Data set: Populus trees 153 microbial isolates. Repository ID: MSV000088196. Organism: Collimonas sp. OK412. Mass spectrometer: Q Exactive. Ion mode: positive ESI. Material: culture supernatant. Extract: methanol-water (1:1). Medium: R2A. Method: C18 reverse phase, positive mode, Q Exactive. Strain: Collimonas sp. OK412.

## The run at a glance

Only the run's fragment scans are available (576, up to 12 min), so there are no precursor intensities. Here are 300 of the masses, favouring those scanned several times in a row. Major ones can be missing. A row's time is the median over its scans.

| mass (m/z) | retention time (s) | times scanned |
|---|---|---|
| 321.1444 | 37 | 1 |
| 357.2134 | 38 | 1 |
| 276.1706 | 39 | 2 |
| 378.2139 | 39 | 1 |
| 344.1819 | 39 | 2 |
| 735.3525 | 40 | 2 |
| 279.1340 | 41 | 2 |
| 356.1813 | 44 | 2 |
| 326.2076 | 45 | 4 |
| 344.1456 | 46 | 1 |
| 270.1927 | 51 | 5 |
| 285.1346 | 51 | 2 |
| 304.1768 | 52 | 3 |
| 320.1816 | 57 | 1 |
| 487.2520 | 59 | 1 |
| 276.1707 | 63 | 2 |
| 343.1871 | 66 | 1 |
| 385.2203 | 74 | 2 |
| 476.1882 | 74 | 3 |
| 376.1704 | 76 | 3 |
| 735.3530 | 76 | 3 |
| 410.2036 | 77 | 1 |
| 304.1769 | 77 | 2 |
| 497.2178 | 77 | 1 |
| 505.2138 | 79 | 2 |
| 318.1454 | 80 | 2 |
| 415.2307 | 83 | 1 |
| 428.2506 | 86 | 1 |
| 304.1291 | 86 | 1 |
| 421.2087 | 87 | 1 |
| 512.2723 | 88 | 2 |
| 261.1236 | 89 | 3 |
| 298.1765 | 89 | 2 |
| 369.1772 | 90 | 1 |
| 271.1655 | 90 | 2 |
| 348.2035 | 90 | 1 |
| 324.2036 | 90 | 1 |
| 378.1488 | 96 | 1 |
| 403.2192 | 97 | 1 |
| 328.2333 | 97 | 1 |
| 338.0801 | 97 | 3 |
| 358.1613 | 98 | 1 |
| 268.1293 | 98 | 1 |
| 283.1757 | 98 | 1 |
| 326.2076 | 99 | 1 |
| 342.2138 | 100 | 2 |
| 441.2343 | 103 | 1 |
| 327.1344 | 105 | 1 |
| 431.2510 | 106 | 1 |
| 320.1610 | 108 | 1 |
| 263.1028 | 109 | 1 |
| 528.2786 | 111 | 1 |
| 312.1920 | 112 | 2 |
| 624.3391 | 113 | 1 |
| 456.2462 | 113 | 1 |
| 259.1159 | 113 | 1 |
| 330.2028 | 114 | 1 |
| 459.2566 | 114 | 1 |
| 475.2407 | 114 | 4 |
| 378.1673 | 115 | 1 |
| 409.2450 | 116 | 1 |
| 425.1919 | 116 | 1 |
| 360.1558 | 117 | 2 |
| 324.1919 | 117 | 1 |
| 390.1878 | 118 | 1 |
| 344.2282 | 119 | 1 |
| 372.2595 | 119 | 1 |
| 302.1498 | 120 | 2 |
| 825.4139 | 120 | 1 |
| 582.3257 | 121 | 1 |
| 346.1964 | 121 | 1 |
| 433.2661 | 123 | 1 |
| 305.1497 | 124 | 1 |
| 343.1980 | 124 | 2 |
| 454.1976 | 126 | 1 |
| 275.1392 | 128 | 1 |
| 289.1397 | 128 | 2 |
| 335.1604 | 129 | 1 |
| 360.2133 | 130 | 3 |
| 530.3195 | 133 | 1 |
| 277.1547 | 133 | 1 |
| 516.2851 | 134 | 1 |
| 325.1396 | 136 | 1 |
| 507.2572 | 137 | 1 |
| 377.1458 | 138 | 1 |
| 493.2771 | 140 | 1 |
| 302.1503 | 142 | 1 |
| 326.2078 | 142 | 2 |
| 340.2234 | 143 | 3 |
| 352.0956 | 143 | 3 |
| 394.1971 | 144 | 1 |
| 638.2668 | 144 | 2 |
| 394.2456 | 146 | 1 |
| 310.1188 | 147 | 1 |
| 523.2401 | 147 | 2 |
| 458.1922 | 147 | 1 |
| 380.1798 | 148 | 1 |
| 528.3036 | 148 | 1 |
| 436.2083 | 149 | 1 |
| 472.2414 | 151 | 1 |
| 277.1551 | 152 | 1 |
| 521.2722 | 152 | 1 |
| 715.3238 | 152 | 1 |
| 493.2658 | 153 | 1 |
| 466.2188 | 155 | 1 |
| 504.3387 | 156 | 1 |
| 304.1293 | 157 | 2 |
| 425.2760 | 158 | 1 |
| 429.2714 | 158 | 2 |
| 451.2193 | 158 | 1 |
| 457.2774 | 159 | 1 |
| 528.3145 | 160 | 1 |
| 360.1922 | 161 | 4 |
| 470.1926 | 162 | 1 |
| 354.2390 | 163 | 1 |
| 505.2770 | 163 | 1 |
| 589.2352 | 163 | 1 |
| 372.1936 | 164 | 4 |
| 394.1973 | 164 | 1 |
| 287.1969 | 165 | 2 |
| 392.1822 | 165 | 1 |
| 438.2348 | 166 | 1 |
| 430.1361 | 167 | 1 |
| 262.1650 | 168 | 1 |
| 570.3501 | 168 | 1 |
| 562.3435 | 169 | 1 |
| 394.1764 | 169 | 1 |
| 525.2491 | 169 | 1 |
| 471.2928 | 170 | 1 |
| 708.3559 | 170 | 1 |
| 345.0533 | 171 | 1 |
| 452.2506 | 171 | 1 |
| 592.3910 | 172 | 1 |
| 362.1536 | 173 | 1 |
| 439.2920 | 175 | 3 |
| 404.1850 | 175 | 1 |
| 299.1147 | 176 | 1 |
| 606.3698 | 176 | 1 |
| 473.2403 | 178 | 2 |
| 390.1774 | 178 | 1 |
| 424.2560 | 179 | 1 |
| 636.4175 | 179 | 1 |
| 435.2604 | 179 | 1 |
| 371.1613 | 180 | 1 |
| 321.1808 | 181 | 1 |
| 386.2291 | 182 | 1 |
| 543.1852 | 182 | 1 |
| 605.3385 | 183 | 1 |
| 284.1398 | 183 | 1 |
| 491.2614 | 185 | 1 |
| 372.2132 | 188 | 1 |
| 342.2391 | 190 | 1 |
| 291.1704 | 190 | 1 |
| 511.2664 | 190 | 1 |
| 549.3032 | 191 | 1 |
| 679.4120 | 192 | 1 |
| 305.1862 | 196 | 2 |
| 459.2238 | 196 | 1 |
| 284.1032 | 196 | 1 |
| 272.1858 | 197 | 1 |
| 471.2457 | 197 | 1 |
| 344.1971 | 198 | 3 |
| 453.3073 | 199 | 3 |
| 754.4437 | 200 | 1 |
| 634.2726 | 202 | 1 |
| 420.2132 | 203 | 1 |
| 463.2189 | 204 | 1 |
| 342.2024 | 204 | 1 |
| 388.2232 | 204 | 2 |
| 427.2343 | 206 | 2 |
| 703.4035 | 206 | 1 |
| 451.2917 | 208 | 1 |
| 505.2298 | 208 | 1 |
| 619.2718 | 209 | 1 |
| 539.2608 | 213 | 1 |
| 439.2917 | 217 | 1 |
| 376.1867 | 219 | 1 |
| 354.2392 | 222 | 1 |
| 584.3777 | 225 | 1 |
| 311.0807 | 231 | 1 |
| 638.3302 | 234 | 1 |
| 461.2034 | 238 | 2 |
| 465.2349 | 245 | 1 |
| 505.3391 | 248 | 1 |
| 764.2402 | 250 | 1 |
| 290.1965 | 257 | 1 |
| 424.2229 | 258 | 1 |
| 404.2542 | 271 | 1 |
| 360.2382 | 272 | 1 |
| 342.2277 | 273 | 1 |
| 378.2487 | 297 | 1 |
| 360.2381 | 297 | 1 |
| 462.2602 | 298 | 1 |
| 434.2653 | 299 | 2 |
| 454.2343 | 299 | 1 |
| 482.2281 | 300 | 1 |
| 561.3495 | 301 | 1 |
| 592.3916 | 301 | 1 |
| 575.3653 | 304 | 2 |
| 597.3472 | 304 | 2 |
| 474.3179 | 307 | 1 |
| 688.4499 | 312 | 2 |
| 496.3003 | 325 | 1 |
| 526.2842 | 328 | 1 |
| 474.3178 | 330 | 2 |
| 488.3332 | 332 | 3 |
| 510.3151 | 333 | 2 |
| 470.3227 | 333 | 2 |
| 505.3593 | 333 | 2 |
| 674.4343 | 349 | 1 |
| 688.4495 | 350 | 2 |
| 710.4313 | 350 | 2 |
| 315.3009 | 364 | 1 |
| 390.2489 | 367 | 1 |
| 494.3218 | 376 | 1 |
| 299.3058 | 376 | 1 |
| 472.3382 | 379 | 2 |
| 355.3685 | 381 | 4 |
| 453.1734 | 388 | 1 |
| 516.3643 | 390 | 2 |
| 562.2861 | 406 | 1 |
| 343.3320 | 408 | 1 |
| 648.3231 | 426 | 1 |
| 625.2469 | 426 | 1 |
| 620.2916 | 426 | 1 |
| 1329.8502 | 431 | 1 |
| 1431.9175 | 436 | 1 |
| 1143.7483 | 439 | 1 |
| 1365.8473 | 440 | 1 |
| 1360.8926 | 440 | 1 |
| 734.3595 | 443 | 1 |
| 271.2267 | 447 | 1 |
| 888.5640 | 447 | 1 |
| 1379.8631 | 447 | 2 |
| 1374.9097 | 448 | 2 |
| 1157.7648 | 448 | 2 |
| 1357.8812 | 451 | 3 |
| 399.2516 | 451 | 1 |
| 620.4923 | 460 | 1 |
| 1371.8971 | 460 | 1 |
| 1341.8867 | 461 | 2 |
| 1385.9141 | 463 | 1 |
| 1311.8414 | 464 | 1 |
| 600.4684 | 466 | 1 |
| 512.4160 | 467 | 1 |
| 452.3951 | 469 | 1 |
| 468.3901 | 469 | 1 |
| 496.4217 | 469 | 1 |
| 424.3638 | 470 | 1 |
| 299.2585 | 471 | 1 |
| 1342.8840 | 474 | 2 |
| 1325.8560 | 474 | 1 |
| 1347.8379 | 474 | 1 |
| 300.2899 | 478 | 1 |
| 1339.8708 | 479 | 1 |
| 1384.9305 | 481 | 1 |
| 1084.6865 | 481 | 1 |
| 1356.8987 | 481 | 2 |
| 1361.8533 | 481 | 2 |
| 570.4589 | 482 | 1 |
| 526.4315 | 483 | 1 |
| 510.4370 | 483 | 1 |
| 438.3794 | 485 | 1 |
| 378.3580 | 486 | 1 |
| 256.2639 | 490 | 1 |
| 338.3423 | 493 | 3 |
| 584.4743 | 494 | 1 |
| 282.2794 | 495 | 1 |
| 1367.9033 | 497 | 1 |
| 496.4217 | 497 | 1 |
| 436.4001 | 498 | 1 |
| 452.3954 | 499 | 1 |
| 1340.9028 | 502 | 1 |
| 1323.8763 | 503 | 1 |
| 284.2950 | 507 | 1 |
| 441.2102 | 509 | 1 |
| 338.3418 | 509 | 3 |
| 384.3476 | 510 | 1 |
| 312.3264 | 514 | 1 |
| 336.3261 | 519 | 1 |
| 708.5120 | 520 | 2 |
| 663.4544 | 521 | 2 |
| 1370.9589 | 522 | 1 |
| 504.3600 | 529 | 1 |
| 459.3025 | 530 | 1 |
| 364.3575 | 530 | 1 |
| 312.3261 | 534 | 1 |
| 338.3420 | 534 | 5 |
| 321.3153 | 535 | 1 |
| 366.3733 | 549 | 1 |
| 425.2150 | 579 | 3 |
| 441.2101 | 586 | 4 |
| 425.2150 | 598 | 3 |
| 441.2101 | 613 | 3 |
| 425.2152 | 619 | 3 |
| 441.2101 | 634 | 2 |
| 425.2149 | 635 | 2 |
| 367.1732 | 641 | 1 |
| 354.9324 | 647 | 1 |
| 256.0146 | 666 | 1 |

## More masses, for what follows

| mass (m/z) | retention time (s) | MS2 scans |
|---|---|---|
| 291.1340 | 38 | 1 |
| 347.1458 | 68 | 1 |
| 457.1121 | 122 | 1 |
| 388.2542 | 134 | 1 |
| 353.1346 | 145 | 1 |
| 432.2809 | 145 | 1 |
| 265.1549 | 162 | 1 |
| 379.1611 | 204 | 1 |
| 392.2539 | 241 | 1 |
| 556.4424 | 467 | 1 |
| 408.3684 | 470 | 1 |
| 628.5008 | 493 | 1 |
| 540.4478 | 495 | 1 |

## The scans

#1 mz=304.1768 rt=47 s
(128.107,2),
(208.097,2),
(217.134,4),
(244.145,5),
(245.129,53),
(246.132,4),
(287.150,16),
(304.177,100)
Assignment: Likely N=C(N)NCCCC1NC(=O)C(Cc2ccccc2)NC1=O or a close isomer (C15H21N5O2, [M+H]+). (p = 0.73). Likely class: Carboxylic acids and derivatives.
Peak formulas, by exact mass: 304.177 C15H22N5O2+ (precursor); 287.150 C15H19N4O2+ (NH3 lost); 245.129 C14H17N2O2+ (CH5N3 lost); 244.145 C14H18N3O+ (CH4N2O lost); 217.134 C13H17N2O+ (C2H5N3O lost); 128.107 C7H14NO+ (C8H8N4O lost)

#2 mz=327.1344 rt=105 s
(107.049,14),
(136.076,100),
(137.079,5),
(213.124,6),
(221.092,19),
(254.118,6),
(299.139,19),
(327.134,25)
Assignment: [M+H]+ of C18H18N2O4; a weak lead is O=C1NC(Cc2ccc(O)cc2)C(=O)NC1Cc1ccc(O)cc1 or something close to it. (p = 0.68).
Peak formulas, by exact mass: 327.134 C18H19N2O4+ (precursor); 299.139 C17H19N2O3+ (CO lost); 254.118 C16H16NO2+ (C2H3NO2 lost); 221.092 C11H13N2O3+ (C7H6O lost); 136.076 C8H10NO+ (C10H9NO3 lost); 107.049 C7H7O+

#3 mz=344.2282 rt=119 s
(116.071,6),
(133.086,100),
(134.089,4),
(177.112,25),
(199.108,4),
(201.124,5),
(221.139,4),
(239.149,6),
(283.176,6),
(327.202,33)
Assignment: [M+NH4]+ of C14H30O8, probably heptaethylene glycol, OCCOCCOCCOCCOCCOCCOCCO. (p = 0.80). Likely class: Organooxygen compounds.
Peak formulas, by exact mass: 327.202 C14H31O8+ (NH3 lost); 283.176 C12H27O7+ (C2H7NO lost); 239.149 C10H23O6+ (C4H11NO2 lost); 177.112 C8H17O4+; 133.086 C6H13O3+
Possible structures for C14H30O8 [M+NH4]+ (probability): heptaethylene glycol, OCCOCCOCCOCCOCCOCCOCCO (0.80); other (0.20)

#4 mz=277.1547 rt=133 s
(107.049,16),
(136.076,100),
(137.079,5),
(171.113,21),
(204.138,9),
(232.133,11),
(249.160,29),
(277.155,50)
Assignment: Formula C15H20N2O3, ion [M+H]+. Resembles Cyclo(Tyr-Leu) (CC(C)CC1NC(=O)C(Cc2ccc(O)cc2)NC1=O) but not peak for peak; possibly an isomer. Class: Organic acids and derivatives / Carboxylic acids and derivatives.
Peak formulas, by exact mass: 277.155 C15H21N2O3+ (precursor); 249.160 C14H21N2O2+ (CO lost); 232.133 C14H18NO2+ (CH3NO lost); 171.113 C8H15N2O2+ (C7H6O lost); 136.076 C8H10NO+ (C7H11NO2 lost); 107.049 C7H7O+ (C8H14N2O2 lost)

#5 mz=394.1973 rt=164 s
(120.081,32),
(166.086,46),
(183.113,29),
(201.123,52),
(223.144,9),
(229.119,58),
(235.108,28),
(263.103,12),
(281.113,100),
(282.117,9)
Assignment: [M+H]+ of C19H27N3O6; a weak lead is Leu-Asp-Phe, CC(C)CC(N)C(=O)NC(CC(=O)O)C(=O)NC(Cc1ccccc1)C(=O)O or something close to it. (p = 0.51).
Peak formulas, by exact mass: 281.113 C13H17N2O5+ (C6H11NO lost); 263.103 C13H15N2O4+ (C6H13NO2 lost); 235.108 C12H15N2O3+ (C7H13NO3 lost); 229.119 C10H17N2O4+ (C9H11NO2 lost); 223.144 C12H19N2O2+ (C7H9NO4 lost); 201.123 C9H17N2O3+ (C10H11NO3 lost); 183.113 C9H15N2O2+; 166.086 C9H12NO2+; 120.081 C8H10N+

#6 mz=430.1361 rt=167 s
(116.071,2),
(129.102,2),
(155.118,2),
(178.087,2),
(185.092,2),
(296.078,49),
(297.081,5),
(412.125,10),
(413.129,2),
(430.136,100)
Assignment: Tentatively O=c1[nH]c(=O)c2nc(-c3c[nH]c4ccccc34)c(=O)n(CC(O)C(O)C(O)CO)c2[nH]1 (C19H19N5O7, [M+H]+). (p = 0.59). Likely class: Pteridines and derivatives.
Peak formulas, by exact mass: 430.136 C19H20N5O7+ (precursor); 412.125 C19H18N5O6+ (H2O lost); 296.078 C14H10N5O3+ (C5H10O4 lost); 185.092 C8H13N2O3+; 178.087 C10H12NO2+; 129.102 C6H13N2O+; 116.071 C5H10NO2+
Possible structures for C19H19N5O7 [M+H]+ (probability): O=c1[nH]c(=O)c2nc(-c3c[nH]c4ccccc34)c(=O)n(CC(O)C(O)C(O)CO)c2[nH]1 (0.59); other (0.41)

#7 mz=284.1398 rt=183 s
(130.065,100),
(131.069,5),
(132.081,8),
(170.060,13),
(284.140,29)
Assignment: C16H17N3O2, seen as [M+H]+. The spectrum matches cyclo(L-Trp-L-Pro), O=C1NC(Cc2c[nH]c3ccccc23)C(=O)N2CCCC12 (MSI level 2). Compound class: Carboxylic acids and derivatives.
Peak formulas, by exact mass: 284.140 C16H18N3O2+ (precursor); 170.060 C11H8NO+ (C5H10N2O lost); 132.081 C9H10N+ (C7H8N2O2 lost); 130.065 C9H8N+ indolylmethyl (quinolinium)

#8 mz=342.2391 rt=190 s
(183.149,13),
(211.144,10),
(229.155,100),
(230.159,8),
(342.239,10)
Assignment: [M+H]+ of C17H31N3O4: diprotin A, CCC(C)C(N)C(=O)N1CCCC1C(=O)NC(C(=O)O)C(C)CC, or an isomer much like it. (p = 0.95).
Peak formulas, by exact mass: 342.239 C17H32N3O4+ (precursor); 229.155 C11H21N2O3+ (C6H11NO lost); 211.144 C11H19N2O2+ (C6H13NO2 lost); 183.149 C10H19N2O+ (C7H13NO3 lost)
Possible structures for C17H31N3O4 [M+H]+ (probability): diprotin A, CCC(C)C(N)C(=O)N1CCCC1C(=O)NC(C(=O)O)C(C)CC (0.40); Ile-Pro-Leu, CCC(C)C(N)C(=O)N1CCCC1C(=O)NC(CC(C)C)C(=O)O (0.06); Leu-Pro-Ile, CCC(C)C(NC(=O)C1CCCN1C(=O)C(N)CC(C)C)C(=O)O (0.05); other (0.49)

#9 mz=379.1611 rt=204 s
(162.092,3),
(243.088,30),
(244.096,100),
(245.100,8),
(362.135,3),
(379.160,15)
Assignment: Tentatively 1,5-dihydroriboflavin, Cc1cc2c(cc1C)N(CC(O)C(O)C(O)CO)c1[nH]c(=O)[nH]c(=O)c1N2 (C17H22N4O6, [M+H]+). (p = 0.52).
Peak formulas, by exact mass: 379.160 C17H23N4O6+ (precursor); 244.096 C12H12N4O2+•; 243.088 C12H11N4O2+ (C5H12O4 lost)
Possible structures for C17H22N4O6 [M+H]+ (probability): 1,5-dihydroriboflavin, Cc1cc2c(cc1C)N(CC(O)C(O)C(O)CO)c1[nH]c(=O)[nH]c(=O)c1N2 (0.52); other (0.48)

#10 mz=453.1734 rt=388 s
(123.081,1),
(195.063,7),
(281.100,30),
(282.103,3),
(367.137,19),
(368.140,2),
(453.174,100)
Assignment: [M+Na]+ of C20H30O10; a weak lead is CC1CC(=O)OC(C)CC(=O)OC(C)CC(=O)OC(C)CC(=O)OC(C)CC(=O)O1 or something close to it. (p = 0.50). Likely class: Carboxylic acids and derivatives.
Peak formulas, by exact mass: 453.174 C20H30NaO10+ (precursor); 367.137 C16H24NaO8+ (C4H6O2 lost); 281.100 C12H18NaO6+ (C8H12O4 lost); 195.063 C8H12NaO4+
Possible structures for C20H30O10 [M+Na]+ (probability): CC1CC(=O)OC(C)CC(=O)OC(C)CC(=O)OC(C)CC(=O)OC(C)CC(=O)O1 (0.32); CCC1OC(=O)C(CC)OC(=O)C(CC)OC(=O)C(CC)OC(=O)C(CC)OC1=O (0.04); other (0.64)

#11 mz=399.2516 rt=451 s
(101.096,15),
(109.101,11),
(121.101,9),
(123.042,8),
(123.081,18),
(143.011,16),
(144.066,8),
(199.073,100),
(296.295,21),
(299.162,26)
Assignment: [M+H]+ of C18H39O7P, probably Tri(butoxyethyl)phosphate, CCCCOCCOP(=O)(OCCOCCCC)OCCOCCCC. (p = 0.89). Likely class: Organic phosphoric acids and derivatives.
Peak formulas, by exact mass: 299.162 C12H28O6P+ (C6H12O lost); 199.073 C6H16O5P+; 143.011 C2H8O5P+; 123.081 C8H11O+; 121.101 C9H13+; 109.101 C8H13+; 101.096 C6H13O+
Possible structures for C18H39O7P [M+H]+ (probability): Tri(butoxyethyl)phosphate, CCCCOCCOP(=O)(OCCOCCCC)OCCOCCCC (0.89); other (0.11)

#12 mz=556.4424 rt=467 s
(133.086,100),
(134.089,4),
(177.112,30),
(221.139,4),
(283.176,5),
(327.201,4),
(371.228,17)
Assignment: [M+NH4]+ of C28H58O9; a weak lead is Octaethylene glycol monododecyl ether, CCCCCCCCCCCCOCCOCCOCCOCCOCCOCCOCCOCCO or something close to it. (p = 0.68). Likely class: Organooxygen compounds.
Peak formulas, by exact mass: 371.228 C16H35O9+ (C12H27N lost); 327.201 C14H31O8+; 283.176 C12H27O7+; 177.112 C8H17O4+; 133.086 C6H13O3+

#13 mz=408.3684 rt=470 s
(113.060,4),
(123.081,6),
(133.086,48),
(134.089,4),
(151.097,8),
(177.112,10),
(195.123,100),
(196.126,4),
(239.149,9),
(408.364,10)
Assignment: [M+NH4]+ of C22H46O5; a weak lead is 2-[2-[2-(2-tetradecoxyethoxy)ethoxy]ethoxy]ethanol, CCCCCCCCCCCCCCOCCOCCOCCOCCO or something close to it. (p = 0.69). Likely class: Organooxygen compounds.
Peak formulas, by exact mass: 408.364 C22H50NO5+ (precursor); 195.123 C8H19O5+; 151.097 C6H15O4+; 123.081 C8H11O+

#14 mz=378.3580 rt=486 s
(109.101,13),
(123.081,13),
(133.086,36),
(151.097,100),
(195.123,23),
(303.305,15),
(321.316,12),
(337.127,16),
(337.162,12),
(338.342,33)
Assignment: [M+NH4]+ of C21H44O4; a weak lead is 2-[2-(2-pentadecoxyethoxy)ethoxy]ethanol, CCCCCCCCCCCCCCCOCCOCCOCCO or something close to it. (p = 0.54).
Peak formulas, by exact mass: 151.097 C6H15O4+; 123.081 C8H11O+; 109.101 C8H13+

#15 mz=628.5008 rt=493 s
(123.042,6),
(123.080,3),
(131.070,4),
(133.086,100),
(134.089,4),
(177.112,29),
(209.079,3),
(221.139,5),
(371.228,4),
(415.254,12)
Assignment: [M+NH4]+ of C32H66O10; a weak lead is CCCCCCCCCCCCCCOCCOCCOCCOCCOCCOCCOCCOCCOCCO or something close to it. (p = 0.51). Likely class: Organooxygen compounds.
Peak formulas, by exact mass: 415.254 C18H39O10+; 221.139 C10H21O5+; 177.112 C8H17O4+; 133.086 C6H13O3+

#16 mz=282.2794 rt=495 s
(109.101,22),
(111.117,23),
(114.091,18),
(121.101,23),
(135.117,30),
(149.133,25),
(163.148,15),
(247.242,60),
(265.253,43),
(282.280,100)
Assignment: A weak lead: FA 18:1 amide, C18H35NO, [M+H]+. (p = 0.53).
Peak formulas, by exact mass: 282.280 C18H36NO+ (precursor); 265.253 C18H33O+ (NH3 lost); 247.242 C18H31+ (H2O + NH3 lost); 149.133 C11H17+; 135.117 C10H15+; 121.101 C9H13+; 114.091 C6H12NO+ (C12H24 lost); 111.117 C8H15+ (C10H21NO lost); 109.101 C8H13+ (C10H23NO lost)

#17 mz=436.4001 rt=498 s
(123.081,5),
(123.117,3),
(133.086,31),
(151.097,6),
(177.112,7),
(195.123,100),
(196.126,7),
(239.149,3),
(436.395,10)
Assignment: [M+NH4]+ of C24H50O5; a weak lead is 2-[2-[2-(2-hexadecoxyethoxy)ethoxy]ethoxy]ethanol, CCCCCCCCCCCCCCCCOCCOCCOCCOCCO or something close to it. (p = 0.69). Likely class: Organooxygen compounds.
Peak formulas, by exact mass: 195.123 C8H19O5+; 151.097 C6H15O4+; 123.081 C8H11O+

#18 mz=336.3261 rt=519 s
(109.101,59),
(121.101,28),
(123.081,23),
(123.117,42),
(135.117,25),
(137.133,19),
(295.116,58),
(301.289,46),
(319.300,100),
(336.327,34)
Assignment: Likely the lipid FA 22:2 amide (C22H41NO, [M+H]+). (p = 0.83).
Peak formulas, by exact mass: 336.327 C22H42NO+ (precursor); 319.300 C22H39O+ (NH3 lost); 301.289 C22H37+ (H2O + NH3 lost); 137.133 C10H17+ (C12H25NO lost); 135.117 C10H15+; 123.117 C9H15+; 123.081 C8H11O+; 121.101 C9H13+; 109.101 C8H13+

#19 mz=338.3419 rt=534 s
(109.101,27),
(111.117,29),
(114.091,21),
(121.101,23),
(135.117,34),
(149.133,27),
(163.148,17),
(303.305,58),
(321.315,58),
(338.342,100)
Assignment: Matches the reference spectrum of FA 22:1 amide: C22H43NO, ion [M+H]+. Class: fatty acid amide.
Peak formulas, by exact mass: 338.342 C22H44NO+ (precursor); 321.315 C22H41O+ (NH3 lost); 303.305 C22H39+ (H2O + NH3 lost); 163.148 C12H19+; 149.133 C11H17+; 135.117 C10H15+; 121.101 C9H13+; 114.091 C6H12NO+; 111.117 C8H15+; 109.101 C8H13+

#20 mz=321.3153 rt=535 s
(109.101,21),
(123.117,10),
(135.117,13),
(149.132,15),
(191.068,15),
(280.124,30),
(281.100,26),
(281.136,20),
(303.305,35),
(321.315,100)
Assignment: Elutes with scan 19, and the two masses fit one molecule, C22H43NO, as [M+H]+ there and [M+H-NH3]+ here. Going by this scan only: A weak lead: FA 22:1, C22H42O2, [M+H-H2O]+.

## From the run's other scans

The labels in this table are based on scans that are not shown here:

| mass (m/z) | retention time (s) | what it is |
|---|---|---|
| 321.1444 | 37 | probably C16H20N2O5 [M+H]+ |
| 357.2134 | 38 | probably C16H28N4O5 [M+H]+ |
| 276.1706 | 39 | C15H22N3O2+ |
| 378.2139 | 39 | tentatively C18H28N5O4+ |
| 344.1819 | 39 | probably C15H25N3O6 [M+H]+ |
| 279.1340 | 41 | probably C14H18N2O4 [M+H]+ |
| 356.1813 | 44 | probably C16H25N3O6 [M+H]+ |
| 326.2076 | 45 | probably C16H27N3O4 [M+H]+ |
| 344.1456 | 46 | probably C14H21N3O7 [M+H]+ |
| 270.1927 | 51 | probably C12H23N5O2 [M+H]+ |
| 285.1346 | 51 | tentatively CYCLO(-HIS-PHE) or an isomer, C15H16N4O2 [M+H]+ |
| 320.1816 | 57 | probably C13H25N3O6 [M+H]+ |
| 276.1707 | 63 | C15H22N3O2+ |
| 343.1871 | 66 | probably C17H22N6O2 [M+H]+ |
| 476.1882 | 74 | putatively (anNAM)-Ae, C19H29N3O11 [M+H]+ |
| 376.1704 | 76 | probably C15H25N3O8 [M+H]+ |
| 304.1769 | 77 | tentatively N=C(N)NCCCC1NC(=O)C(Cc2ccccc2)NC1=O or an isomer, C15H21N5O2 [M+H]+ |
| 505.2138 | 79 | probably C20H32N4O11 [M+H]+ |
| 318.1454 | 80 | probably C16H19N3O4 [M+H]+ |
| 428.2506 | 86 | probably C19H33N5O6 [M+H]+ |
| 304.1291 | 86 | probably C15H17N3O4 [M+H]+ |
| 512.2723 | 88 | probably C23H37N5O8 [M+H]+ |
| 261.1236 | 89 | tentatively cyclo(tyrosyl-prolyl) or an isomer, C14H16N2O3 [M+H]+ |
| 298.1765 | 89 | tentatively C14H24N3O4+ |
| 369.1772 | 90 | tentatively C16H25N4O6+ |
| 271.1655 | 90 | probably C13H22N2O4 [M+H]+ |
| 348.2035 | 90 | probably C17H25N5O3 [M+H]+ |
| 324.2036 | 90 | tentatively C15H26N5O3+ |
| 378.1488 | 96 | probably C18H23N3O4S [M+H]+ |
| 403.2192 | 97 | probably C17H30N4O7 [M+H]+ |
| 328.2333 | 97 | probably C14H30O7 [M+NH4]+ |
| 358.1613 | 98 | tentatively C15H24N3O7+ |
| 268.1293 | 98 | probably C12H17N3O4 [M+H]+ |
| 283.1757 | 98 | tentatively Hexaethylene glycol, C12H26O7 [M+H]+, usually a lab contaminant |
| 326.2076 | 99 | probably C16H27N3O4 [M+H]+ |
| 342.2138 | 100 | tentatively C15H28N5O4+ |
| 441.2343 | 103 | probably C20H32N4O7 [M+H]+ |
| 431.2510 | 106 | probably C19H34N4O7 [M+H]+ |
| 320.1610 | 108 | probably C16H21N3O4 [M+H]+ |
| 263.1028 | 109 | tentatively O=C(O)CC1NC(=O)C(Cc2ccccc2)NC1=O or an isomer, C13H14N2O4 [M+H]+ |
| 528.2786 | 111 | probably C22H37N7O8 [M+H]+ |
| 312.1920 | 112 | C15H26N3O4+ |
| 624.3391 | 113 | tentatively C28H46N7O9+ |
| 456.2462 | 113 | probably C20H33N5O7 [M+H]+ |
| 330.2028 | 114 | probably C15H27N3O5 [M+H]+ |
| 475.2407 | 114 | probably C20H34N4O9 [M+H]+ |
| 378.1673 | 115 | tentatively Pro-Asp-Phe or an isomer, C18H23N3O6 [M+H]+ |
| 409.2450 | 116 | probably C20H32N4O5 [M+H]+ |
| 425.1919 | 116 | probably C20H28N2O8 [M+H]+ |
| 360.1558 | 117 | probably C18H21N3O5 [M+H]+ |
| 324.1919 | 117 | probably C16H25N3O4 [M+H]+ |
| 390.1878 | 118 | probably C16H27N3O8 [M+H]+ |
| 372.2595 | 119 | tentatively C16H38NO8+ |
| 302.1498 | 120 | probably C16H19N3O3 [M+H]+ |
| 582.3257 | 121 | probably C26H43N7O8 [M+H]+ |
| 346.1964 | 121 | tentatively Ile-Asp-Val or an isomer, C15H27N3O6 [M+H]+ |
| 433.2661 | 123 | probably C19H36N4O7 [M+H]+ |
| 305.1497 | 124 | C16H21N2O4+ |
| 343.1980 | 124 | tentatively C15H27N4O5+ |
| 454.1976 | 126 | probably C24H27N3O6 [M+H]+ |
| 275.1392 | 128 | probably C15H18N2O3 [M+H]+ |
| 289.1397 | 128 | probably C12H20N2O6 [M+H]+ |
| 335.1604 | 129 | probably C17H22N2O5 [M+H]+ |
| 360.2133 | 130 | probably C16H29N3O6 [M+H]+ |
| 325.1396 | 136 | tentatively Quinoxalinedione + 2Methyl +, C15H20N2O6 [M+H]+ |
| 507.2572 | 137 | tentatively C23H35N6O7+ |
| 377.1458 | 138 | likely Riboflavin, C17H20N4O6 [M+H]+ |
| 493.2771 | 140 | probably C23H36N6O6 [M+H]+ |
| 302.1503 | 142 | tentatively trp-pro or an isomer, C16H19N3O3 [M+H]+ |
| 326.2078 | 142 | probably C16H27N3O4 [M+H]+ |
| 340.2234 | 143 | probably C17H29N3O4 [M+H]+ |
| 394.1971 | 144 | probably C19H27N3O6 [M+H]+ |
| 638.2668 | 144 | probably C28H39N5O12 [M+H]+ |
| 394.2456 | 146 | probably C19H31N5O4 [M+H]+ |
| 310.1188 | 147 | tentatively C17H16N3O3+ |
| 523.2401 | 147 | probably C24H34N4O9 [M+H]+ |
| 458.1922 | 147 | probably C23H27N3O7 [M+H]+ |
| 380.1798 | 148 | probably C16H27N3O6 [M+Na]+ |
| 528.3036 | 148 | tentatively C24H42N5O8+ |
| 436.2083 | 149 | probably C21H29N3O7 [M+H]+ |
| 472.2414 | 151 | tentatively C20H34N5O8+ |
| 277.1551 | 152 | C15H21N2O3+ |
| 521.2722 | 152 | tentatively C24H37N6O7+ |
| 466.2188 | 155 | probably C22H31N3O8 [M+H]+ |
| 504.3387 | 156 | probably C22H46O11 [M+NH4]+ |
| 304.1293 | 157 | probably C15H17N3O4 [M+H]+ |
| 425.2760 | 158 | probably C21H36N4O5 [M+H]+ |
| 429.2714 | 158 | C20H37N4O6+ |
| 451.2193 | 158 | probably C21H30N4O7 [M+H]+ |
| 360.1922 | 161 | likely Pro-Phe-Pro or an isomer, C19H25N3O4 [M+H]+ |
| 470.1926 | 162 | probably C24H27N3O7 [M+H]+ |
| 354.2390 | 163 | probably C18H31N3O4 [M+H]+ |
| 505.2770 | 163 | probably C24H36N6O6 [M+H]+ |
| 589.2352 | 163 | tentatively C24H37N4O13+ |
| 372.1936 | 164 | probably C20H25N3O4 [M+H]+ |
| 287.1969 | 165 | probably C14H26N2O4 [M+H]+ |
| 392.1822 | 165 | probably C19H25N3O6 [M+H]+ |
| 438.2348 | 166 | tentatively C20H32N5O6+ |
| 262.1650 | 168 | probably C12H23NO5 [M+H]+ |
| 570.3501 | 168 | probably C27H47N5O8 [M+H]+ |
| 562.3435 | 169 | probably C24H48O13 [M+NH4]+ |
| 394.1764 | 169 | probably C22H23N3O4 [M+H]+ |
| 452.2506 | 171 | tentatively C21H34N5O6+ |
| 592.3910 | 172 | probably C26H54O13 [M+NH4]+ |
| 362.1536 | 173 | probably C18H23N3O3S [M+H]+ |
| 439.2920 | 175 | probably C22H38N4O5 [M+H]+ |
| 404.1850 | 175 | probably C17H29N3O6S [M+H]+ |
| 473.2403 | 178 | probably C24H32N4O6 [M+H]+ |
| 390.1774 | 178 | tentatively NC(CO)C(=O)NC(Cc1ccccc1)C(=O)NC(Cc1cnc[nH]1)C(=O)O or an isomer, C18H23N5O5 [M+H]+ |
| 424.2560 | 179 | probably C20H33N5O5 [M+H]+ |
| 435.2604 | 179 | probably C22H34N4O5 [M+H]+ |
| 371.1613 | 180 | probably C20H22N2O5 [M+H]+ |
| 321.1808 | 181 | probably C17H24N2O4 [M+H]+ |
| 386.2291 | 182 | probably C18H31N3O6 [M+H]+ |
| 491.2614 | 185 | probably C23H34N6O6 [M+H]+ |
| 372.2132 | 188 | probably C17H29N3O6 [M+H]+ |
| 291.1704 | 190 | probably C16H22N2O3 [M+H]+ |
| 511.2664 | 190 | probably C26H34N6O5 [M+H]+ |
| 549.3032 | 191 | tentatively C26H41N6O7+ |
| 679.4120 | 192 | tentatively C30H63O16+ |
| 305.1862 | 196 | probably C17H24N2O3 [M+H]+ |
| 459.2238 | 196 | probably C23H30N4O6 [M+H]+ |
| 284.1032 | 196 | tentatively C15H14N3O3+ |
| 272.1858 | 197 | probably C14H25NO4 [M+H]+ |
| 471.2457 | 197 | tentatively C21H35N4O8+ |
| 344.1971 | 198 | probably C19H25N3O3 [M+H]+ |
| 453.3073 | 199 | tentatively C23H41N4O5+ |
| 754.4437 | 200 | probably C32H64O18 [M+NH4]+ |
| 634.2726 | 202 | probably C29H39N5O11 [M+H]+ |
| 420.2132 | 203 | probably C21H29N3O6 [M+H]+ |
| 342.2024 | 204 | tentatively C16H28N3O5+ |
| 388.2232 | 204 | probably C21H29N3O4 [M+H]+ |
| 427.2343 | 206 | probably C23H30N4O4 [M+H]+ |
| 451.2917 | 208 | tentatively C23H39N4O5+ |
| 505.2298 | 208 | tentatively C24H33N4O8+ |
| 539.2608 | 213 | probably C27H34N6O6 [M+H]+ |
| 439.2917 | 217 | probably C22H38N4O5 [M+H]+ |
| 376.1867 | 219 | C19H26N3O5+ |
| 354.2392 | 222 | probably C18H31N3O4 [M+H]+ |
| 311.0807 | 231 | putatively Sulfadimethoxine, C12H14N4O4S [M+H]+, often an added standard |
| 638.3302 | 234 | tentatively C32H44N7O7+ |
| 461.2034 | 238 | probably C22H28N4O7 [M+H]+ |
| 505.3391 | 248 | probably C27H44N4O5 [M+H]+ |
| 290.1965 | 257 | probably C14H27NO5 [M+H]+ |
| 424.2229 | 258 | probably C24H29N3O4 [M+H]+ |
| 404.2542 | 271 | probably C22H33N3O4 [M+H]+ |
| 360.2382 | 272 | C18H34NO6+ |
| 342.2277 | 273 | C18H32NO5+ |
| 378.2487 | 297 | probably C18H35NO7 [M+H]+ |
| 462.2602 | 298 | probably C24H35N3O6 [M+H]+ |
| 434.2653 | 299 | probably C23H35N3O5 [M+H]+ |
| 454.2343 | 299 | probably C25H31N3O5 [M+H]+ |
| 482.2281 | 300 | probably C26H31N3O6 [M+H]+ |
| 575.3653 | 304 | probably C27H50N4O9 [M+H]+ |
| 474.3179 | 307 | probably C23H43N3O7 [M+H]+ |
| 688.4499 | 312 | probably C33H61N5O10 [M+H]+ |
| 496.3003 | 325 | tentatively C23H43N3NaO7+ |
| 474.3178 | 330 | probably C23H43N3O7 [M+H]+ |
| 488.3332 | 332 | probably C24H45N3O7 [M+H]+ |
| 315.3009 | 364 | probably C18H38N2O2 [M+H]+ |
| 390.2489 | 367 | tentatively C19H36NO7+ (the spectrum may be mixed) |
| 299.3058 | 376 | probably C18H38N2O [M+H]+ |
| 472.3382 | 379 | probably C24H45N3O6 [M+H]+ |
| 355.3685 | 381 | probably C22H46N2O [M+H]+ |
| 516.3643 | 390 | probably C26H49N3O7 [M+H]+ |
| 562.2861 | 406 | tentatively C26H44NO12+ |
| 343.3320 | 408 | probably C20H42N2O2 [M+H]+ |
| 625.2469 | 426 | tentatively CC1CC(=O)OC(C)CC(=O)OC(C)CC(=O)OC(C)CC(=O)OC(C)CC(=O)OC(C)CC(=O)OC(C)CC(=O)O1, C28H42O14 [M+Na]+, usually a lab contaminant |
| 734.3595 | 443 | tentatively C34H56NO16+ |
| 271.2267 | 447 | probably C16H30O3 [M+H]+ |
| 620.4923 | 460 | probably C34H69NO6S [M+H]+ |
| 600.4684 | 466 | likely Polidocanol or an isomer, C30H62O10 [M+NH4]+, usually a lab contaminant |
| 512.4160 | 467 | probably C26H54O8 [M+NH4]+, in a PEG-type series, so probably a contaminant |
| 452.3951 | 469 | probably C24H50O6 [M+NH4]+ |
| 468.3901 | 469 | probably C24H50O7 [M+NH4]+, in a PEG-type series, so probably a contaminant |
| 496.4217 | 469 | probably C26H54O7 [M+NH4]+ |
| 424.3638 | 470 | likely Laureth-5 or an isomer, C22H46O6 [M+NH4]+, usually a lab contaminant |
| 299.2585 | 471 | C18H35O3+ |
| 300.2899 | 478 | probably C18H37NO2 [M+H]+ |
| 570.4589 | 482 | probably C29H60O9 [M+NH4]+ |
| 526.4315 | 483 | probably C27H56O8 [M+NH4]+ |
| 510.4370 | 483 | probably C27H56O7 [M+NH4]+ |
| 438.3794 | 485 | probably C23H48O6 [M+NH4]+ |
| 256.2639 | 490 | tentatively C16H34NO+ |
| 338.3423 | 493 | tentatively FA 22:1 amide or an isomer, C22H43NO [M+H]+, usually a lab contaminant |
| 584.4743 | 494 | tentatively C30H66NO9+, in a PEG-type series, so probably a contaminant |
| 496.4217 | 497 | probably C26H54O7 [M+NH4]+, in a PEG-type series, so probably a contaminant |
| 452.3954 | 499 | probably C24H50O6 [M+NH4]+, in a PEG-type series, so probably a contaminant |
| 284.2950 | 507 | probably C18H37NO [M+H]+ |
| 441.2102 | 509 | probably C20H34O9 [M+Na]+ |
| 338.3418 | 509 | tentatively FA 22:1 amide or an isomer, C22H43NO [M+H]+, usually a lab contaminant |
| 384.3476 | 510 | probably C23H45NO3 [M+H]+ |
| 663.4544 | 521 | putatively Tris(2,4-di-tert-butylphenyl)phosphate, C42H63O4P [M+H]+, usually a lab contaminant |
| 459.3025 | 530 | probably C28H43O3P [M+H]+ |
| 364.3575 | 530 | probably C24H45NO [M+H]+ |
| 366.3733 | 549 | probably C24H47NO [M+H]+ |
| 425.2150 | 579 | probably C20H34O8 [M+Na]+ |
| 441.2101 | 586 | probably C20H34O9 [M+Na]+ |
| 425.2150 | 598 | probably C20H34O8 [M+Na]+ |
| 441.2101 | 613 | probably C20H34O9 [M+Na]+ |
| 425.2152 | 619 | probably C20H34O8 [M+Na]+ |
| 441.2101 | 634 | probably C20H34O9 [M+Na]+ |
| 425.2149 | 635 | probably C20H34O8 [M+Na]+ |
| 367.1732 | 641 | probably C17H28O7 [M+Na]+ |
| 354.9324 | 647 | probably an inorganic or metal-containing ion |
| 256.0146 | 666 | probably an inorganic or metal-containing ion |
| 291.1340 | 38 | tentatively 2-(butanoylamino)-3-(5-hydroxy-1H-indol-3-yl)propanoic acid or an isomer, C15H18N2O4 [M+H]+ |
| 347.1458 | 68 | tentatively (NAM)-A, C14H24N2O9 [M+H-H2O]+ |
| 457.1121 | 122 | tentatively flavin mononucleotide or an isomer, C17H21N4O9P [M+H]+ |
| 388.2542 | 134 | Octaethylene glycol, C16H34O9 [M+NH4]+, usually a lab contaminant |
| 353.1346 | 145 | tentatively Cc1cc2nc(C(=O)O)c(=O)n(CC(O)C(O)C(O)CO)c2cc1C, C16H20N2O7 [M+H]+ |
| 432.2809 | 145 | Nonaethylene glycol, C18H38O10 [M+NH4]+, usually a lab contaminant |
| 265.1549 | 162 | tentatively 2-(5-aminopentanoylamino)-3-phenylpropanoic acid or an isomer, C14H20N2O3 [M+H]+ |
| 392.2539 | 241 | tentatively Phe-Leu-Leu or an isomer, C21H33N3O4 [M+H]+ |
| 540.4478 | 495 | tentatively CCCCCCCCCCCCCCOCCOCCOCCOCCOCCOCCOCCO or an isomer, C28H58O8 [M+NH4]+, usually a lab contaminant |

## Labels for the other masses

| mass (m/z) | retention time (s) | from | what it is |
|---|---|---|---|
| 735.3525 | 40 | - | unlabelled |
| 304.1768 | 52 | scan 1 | likely N=C(N)NCCCC1NC(=O)C(Cc2ccccc2)NC1=O or an isomer, C15H21N5O2 [M+H]+ |
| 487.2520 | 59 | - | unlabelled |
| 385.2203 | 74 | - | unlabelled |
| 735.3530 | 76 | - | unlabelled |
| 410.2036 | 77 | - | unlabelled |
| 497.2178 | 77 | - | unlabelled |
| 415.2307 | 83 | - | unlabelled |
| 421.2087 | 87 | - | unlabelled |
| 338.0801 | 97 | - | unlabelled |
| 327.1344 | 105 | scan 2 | tentatively O=C1NC(Cc2ccc(O)cc2)C(=O)NC1Cc1ccc(O)cc1 or an isomer, C18H18N2O4 [M+H]+ |
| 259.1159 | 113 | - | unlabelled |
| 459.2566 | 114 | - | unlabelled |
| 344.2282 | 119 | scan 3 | likely heptaethylene glycol, C14H30O8 [M+NH4]+, usually a lab contaminant |
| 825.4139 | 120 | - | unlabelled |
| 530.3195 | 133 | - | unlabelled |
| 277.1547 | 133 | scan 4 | tentatively Cyclo(Tyr-Leu) or an isomer, C15H20N2O3 [M+H]+ |
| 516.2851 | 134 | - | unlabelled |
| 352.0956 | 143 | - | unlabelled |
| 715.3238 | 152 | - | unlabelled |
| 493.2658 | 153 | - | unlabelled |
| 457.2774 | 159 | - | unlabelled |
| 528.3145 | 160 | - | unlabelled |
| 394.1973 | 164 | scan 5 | tentatively Leu-Asp-Phe or an isomer, C19H27N3O6 [M+H]+ |
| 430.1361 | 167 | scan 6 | tentatively O=c1[nH]c(=O)c2nc(-c3c[nH]c4ccccc34)c(=O)n(CC(O)C(O)C(O)CO)c2[nH]1, C19H19N5O7 [M+H]+ |
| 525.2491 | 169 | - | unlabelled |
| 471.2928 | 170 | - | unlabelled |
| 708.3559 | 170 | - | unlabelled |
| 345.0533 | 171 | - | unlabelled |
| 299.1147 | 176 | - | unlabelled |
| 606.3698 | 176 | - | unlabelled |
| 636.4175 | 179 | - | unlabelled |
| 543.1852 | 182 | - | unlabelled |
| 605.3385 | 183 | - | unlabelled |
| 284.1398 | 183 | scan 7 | putatively cyclo(L-Trp-L-Pro), C16H17N3O2 [M+H]+ |
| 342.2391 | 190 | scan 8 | diprotin A or an isomer, C17H31N3O4 [M+H]+ |
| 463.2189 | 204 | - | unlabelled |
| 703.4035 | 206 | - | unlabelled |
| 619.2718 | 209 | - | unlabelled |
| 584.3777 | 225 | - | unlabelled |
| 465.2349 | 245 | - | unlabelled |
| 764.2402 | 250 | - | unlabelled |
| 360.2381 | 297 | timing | probably [M+H-H2O]+ of the molecule that gives 378.2487 (C18H35NO7) |
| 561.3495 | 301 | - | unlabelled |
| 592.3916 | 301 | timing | probably [M+NH4]+ of the molecule that gives 575.3653 (C27H50N4O9) |
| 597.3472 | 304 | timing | probably [M+Na]+ of the molecule that gives 575.3653 (C27H50N4O9) |
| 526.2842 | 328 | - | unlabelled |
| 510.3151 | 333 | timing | probably [M+Na]+ of the molecule that gives 488.3332 (C24H45N3O7) |
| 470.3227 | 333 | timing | probably [M+H-H2O]+ of the molecule that gives 488.3332 (C24H45N3O7) |
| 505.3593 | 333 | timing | probably [M+NH4]+ of the molecule that gives 488.3332 (C24H45N3O7) |
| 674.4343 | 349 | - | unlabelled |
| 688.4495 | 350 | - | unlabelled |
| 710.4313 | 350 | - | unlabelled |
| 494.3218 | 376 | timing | probably [M+Na]+ of the molecule that gives 472.3382 (C24H45N3O6) |
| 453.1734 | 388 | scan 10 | tentatively CC1CC(=O)OC(C)CC(=O)OC(C)CC(=O)OC(C)CC(=O)OC(C)CC(=O)O1 or an isomer, C20H30O10 [M+Na]+, usually a lab contaminant |
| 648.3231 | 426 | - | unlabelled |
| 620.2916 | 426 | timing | probably [M+NH4]+ of the molecule that gives 625.2469 (C28H42O14), usually a lab contaminant |
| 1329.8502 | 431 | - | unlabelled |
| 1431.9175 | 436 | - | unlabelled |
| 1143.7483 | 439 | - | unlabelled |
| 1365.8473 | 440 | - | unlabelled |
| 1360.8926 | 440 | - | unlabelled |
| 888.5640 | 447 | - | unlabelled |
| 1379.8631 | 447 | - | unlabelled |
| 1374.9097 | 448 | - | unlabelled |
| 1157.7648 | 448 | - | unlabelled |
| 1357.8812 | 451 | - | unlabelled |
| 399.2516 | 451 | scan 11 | likely Tri(butoxyethyl)phosphate, C18H39O7P [M+H]+, usually a lab contaminant |
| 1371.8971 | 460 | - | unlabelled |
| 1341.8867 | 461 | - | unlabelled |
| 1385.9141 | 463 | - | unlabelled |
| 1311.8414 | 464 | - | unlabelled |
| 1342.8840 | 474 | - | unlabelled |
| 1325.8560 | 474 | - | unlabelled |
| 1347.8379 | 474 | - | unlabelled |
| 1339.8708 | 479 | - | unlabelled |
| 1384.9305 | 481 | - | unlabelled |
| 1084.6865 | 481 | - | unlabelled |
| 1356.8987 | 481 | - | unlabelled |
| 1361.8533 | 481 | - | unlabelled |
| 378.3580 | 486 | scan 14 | tentatively 2-[2-(2-pentadecoxyethoxy)ethoxy]ethanol or an isomer, C21H44O4 [M+NH4]+, usually a lab contaminant |
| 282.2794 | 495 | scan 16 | tentatively FA 18:1 amide, C18H35NO [M+H]+, usually a lab contaminant |
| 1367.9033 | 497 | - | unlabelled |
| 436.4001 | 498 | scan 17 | tentatively 2-[2-[2-(2-hexadecoxyethoxy)ethoxy]ethoxy]ethanol or an isomer, C24H50O5 [M+NH4]+, usually a lab contaminant |
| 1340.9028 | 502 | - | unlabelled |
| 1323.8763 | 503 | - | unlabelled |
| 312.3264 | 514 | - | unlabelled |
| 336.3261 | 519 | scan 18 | likely FA 22:2 amide, C22H41NO [M+H]+, usually a lab contaminant |
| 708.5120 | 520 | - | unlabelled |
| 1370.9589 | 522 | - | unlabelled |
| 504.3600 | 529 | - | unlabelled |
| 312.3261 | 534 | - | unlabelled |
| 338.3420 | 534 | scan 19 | putatively FA 22:1 amide, C22H43NO [M+H]+, usually a lab contaminant |
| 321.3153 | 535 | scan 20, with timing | tentatively FA 22:1, C22H42O2 [M+H-H2O]+, though it may just be [M+H-NH3]+ of the molecule that gives 338.3420 (putatively FA 22:1 amide), usually a lab contaminant |
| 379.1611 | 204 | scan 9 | tentatively 1,5-dihydroriboflavin, C17H22N4O6 [M+H]+ |
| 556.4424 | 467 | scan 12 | tentatively Octaethylene glycol monododecyl ether or an isomer, C28H58O9 [M+NH4]+, usually a lab contaminant |
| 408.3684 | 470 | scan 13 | tentatively 2-[2-[2-(2-tetradecoxyethoxy)ethoxy]ethoxy]ethanol or an isomer, C22H46O5 [M+NH4]+, usually a lab contaminant |
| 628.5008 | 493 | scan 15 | tentatively CCCCCCCCCCCCCCOCCOCCOCCOCCOCCOCCOCCOCCOCCO or an isomer, C32H66O10 [M+NH4]+, usually a lab contaminant |

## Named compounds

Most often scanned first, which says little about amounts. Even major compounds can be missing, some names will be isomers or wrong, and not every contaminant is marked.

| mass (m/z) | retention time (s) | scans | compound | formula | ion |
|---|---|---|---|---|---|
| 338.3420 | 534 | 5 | putatively FA 22:1 amide, usually a lab contaminant | C22H43NO | [M+H]+ |
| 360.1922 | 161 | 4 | likely Pro-Phe-Pro or an isomer | C19H25N3O4 | [M+H]+ |
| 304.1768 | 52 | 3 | likely N=C(N)NCCCC1NC(=O)C(Cc2ccccc2)NC1=O or an isomer | C15H21N5O2 | [M+H]+ |
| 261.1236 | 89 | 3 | tentatively cyclo(tyrosyl-prolyl) or an isomer | C14H16N2O3 | [M+H]+ |
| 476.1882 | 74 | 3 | putatively (anNAM)-Ae | C19H29N3O11 | [M+H]+ |
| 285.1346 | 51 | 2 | tentatively CYCLO(-HIS-PHE) or an isomer | C15H16N4O2 | [M+H]+ |
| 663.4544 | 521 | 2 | putatively Tris(2,4-di-tert-butylphenyl)phosphate, usually a lab contaminant | C42H63O4P | [M+H]+ |
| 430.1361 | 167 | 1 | tentatively O=c1[nH]c(=O)c2nc(-c3c[nH]c4ccccc34)c(=O)n(CC(O)C(O)C(O)CO)c2[nH]1 | C19H19N5O7 | [M+H]+ |
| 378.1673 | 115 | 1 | tentatively Pro-Asp-Phe or an isomer | C18H23N3O6 | [M+H]+ |
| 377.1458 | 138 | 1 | likely Riboflavin | C17H20N4O6 | [M+H]+ |
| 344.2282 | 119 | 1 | likely heptaethylene glycol, usually a lab contaminant | C14H30O8 | [M+NH4]+ |
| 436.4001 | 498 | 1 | tentatively 2-[2-[2-(2-hexadecoxyethoxy)ethoxy]ethoxy]ethanol or an isomer, usually a lab contaminant | C24H50O5 | [M+NH4]+ |
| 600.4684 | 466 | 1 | likely Polidocanol or an isomer, usually a lab contaminant | C30H62O10 | [M+NH4]+ |
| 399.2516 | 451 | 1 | likely Tri(butoxyethyl)phosphate, usually a lab contaminant | C18H39O7P | [M+H]+ |
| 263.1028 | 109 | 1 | tentatively O=C(O)CC1NC(=O)C(Cc2ccccc2)NC1=O or an isomer | C13H14N2O4 | [M+H]+ |
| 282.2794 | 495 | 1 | tentatively FA 18:1 amide, usually a lab contaminant | C18H35NO | [M+H]+ |
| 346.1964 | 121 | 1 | tentatively Ile-Asp-Val or an isomer | C15H27N3O6 | [M+H]+ |
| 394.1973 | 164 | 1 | tentatively Leu-Asp-Phe or an isomer | C19H27N3O6 | [M+H]+ |
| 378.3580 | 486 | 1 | tentatively 2-[2-(2-pentadecoxyethoxy)ethoxy]ethanol or an isomer, usually a lab contaminant | C21H44O4 | [M+NH4]+ |
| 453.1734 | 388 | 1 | tentatively CC1CC(=O)OC(C)CC(=O)OC(C)CC(=O)OC(C)CC(=O)OC(C)CC(=O)O1 or an isomer, usually a lab contaminant | C20H30O10 | [M+Na]+ |
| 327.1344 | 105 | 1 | tentatively O=C1NC(Cc2ccc(O)cc2)C(=O)NC1Cc1ccc(O)cc1 or an isomer | C18H18N2O4 | [M+H]+ |
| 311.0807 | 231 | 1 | putatively Sulfadimethoxine, often an added standard | C12H14N4O4S | [M+H]+ |
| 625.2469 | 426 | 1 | tentatively CC1CC(=O)OC(C)CC(=O)OC(C)CC(=O)OC(C)CC(=O)OC(C)CC(=O)OC(C)CC(=O)OC(C)CC(=O)O1, usually a lab contaminant | C28H42O14 | [M+Na]+ |
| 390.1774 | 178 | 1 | tentatively NC(CO)C(=O)NC(Cc1ccccc1)C(=O)NC(Cc1cnc[nH]1)C(=O)O or an isomer | C18H23N5O5 | [M+H]+ |
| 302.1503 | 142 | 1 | tentatively trp-pro or an isomer | C16H19N3O3 | [M+H]+ |
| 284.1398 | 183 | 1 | putatively cyclo(L-Trp-L-Pro) | C16H17N3O2 | [M+H]+ |
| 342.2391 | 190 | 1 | diprotin A or an isomer | C17H31N3O4 | [M+H]+ |
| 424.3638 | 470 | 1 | likely Laureth-5 or an isomer, usually a lab contaminant | C22H46O6 | [M+NH4]+ |
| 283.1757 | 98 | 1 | tentatively Hexaethylene glycol, usually a lab contaminant | C12H26O7 | [M+H]+ |
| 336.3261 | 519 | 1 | likely FA 22:2 amide, usually a lab contaminant | C22H41NO | [M+H]+ |
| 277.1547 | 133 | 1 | tentatively Cyclo(Tyr-Leu) or an isomer | C15H20N2O3 | [M+H]+ |
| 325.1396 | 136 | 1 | tentatively Quinoxalinedione + 2Methyl + | C15H20N2O6 | [M+H]+ |
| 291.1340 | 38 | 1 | tentatively 2-(butanoylamino)-3-(5-hydroxy-1H-indol-3-yl)propanoic acid or an isomer | C15H18N2O4 | [M+H]+ |
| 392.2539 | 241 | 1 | tentatively Phe-Leu-Leu or an isomer | C21H33N3O4 | [M+H]+ |
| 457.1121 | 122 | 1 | tentatively flavin mononucleotide or an isomer | C17H21N4O9P | [M+H]+ |
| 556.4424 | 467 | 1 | tentatively Octaethylene glycol monododecyl ether or an isomer, usually a lab contaminant | C28H58O9 | [M+NH4]+ |
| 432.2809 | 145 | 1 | Nonaethylene glycol, usually a lab contaminant | C18H38O10 | [M+NH4]+ |
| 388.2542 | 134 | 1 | Octaethylene glycol, usually a lab contaminant | C16H34O9 | [M+NH4]+ |
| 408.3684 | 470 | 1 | tentatively 2-[2-[2-(2-tetradecoxyethoxy)ethoxy]ethoxy]ethanol or an isomer, usually a lab contaminant | C22H46O5 | [M+NH4]+ |
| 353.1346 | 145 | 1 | tentatively Cc1cc2nc(C(=O)O)c(=O)n(CC(O)C(O)C(O)CO)c2cc1C | C16H20N2O7 | [M+H]+ |
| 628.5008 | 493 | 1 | tentatively CCCCCCCCCCCCCCOCCOCCOCCOCCOCCOCCOCCOCCOCCO or an isomer, usually a lab contaminant | C32H66O10 | [M+NH4]+ |
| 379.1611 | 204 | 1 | tentatively 1,5-dihydroriboflavin | C17H22N4O6 | [M+H]+ |
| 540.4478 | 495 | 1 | tentatively CCCCCCCCCCCCCCOCCOCCOCCOCCOCCOCCOCCO or an isomer, usually a lab contaminant | C28H58O8 | [M+NH4]+ |
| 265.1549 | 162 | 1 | tentatively 2-(5-aminopentanoylamino)-3-phenylpropanoic acid or an isomer | C14H20N2O3 | [M+H]+ |
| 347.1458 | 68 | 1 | tentatively (NAM)-A | C14H24N2O9 | [M+H-H2O]+ |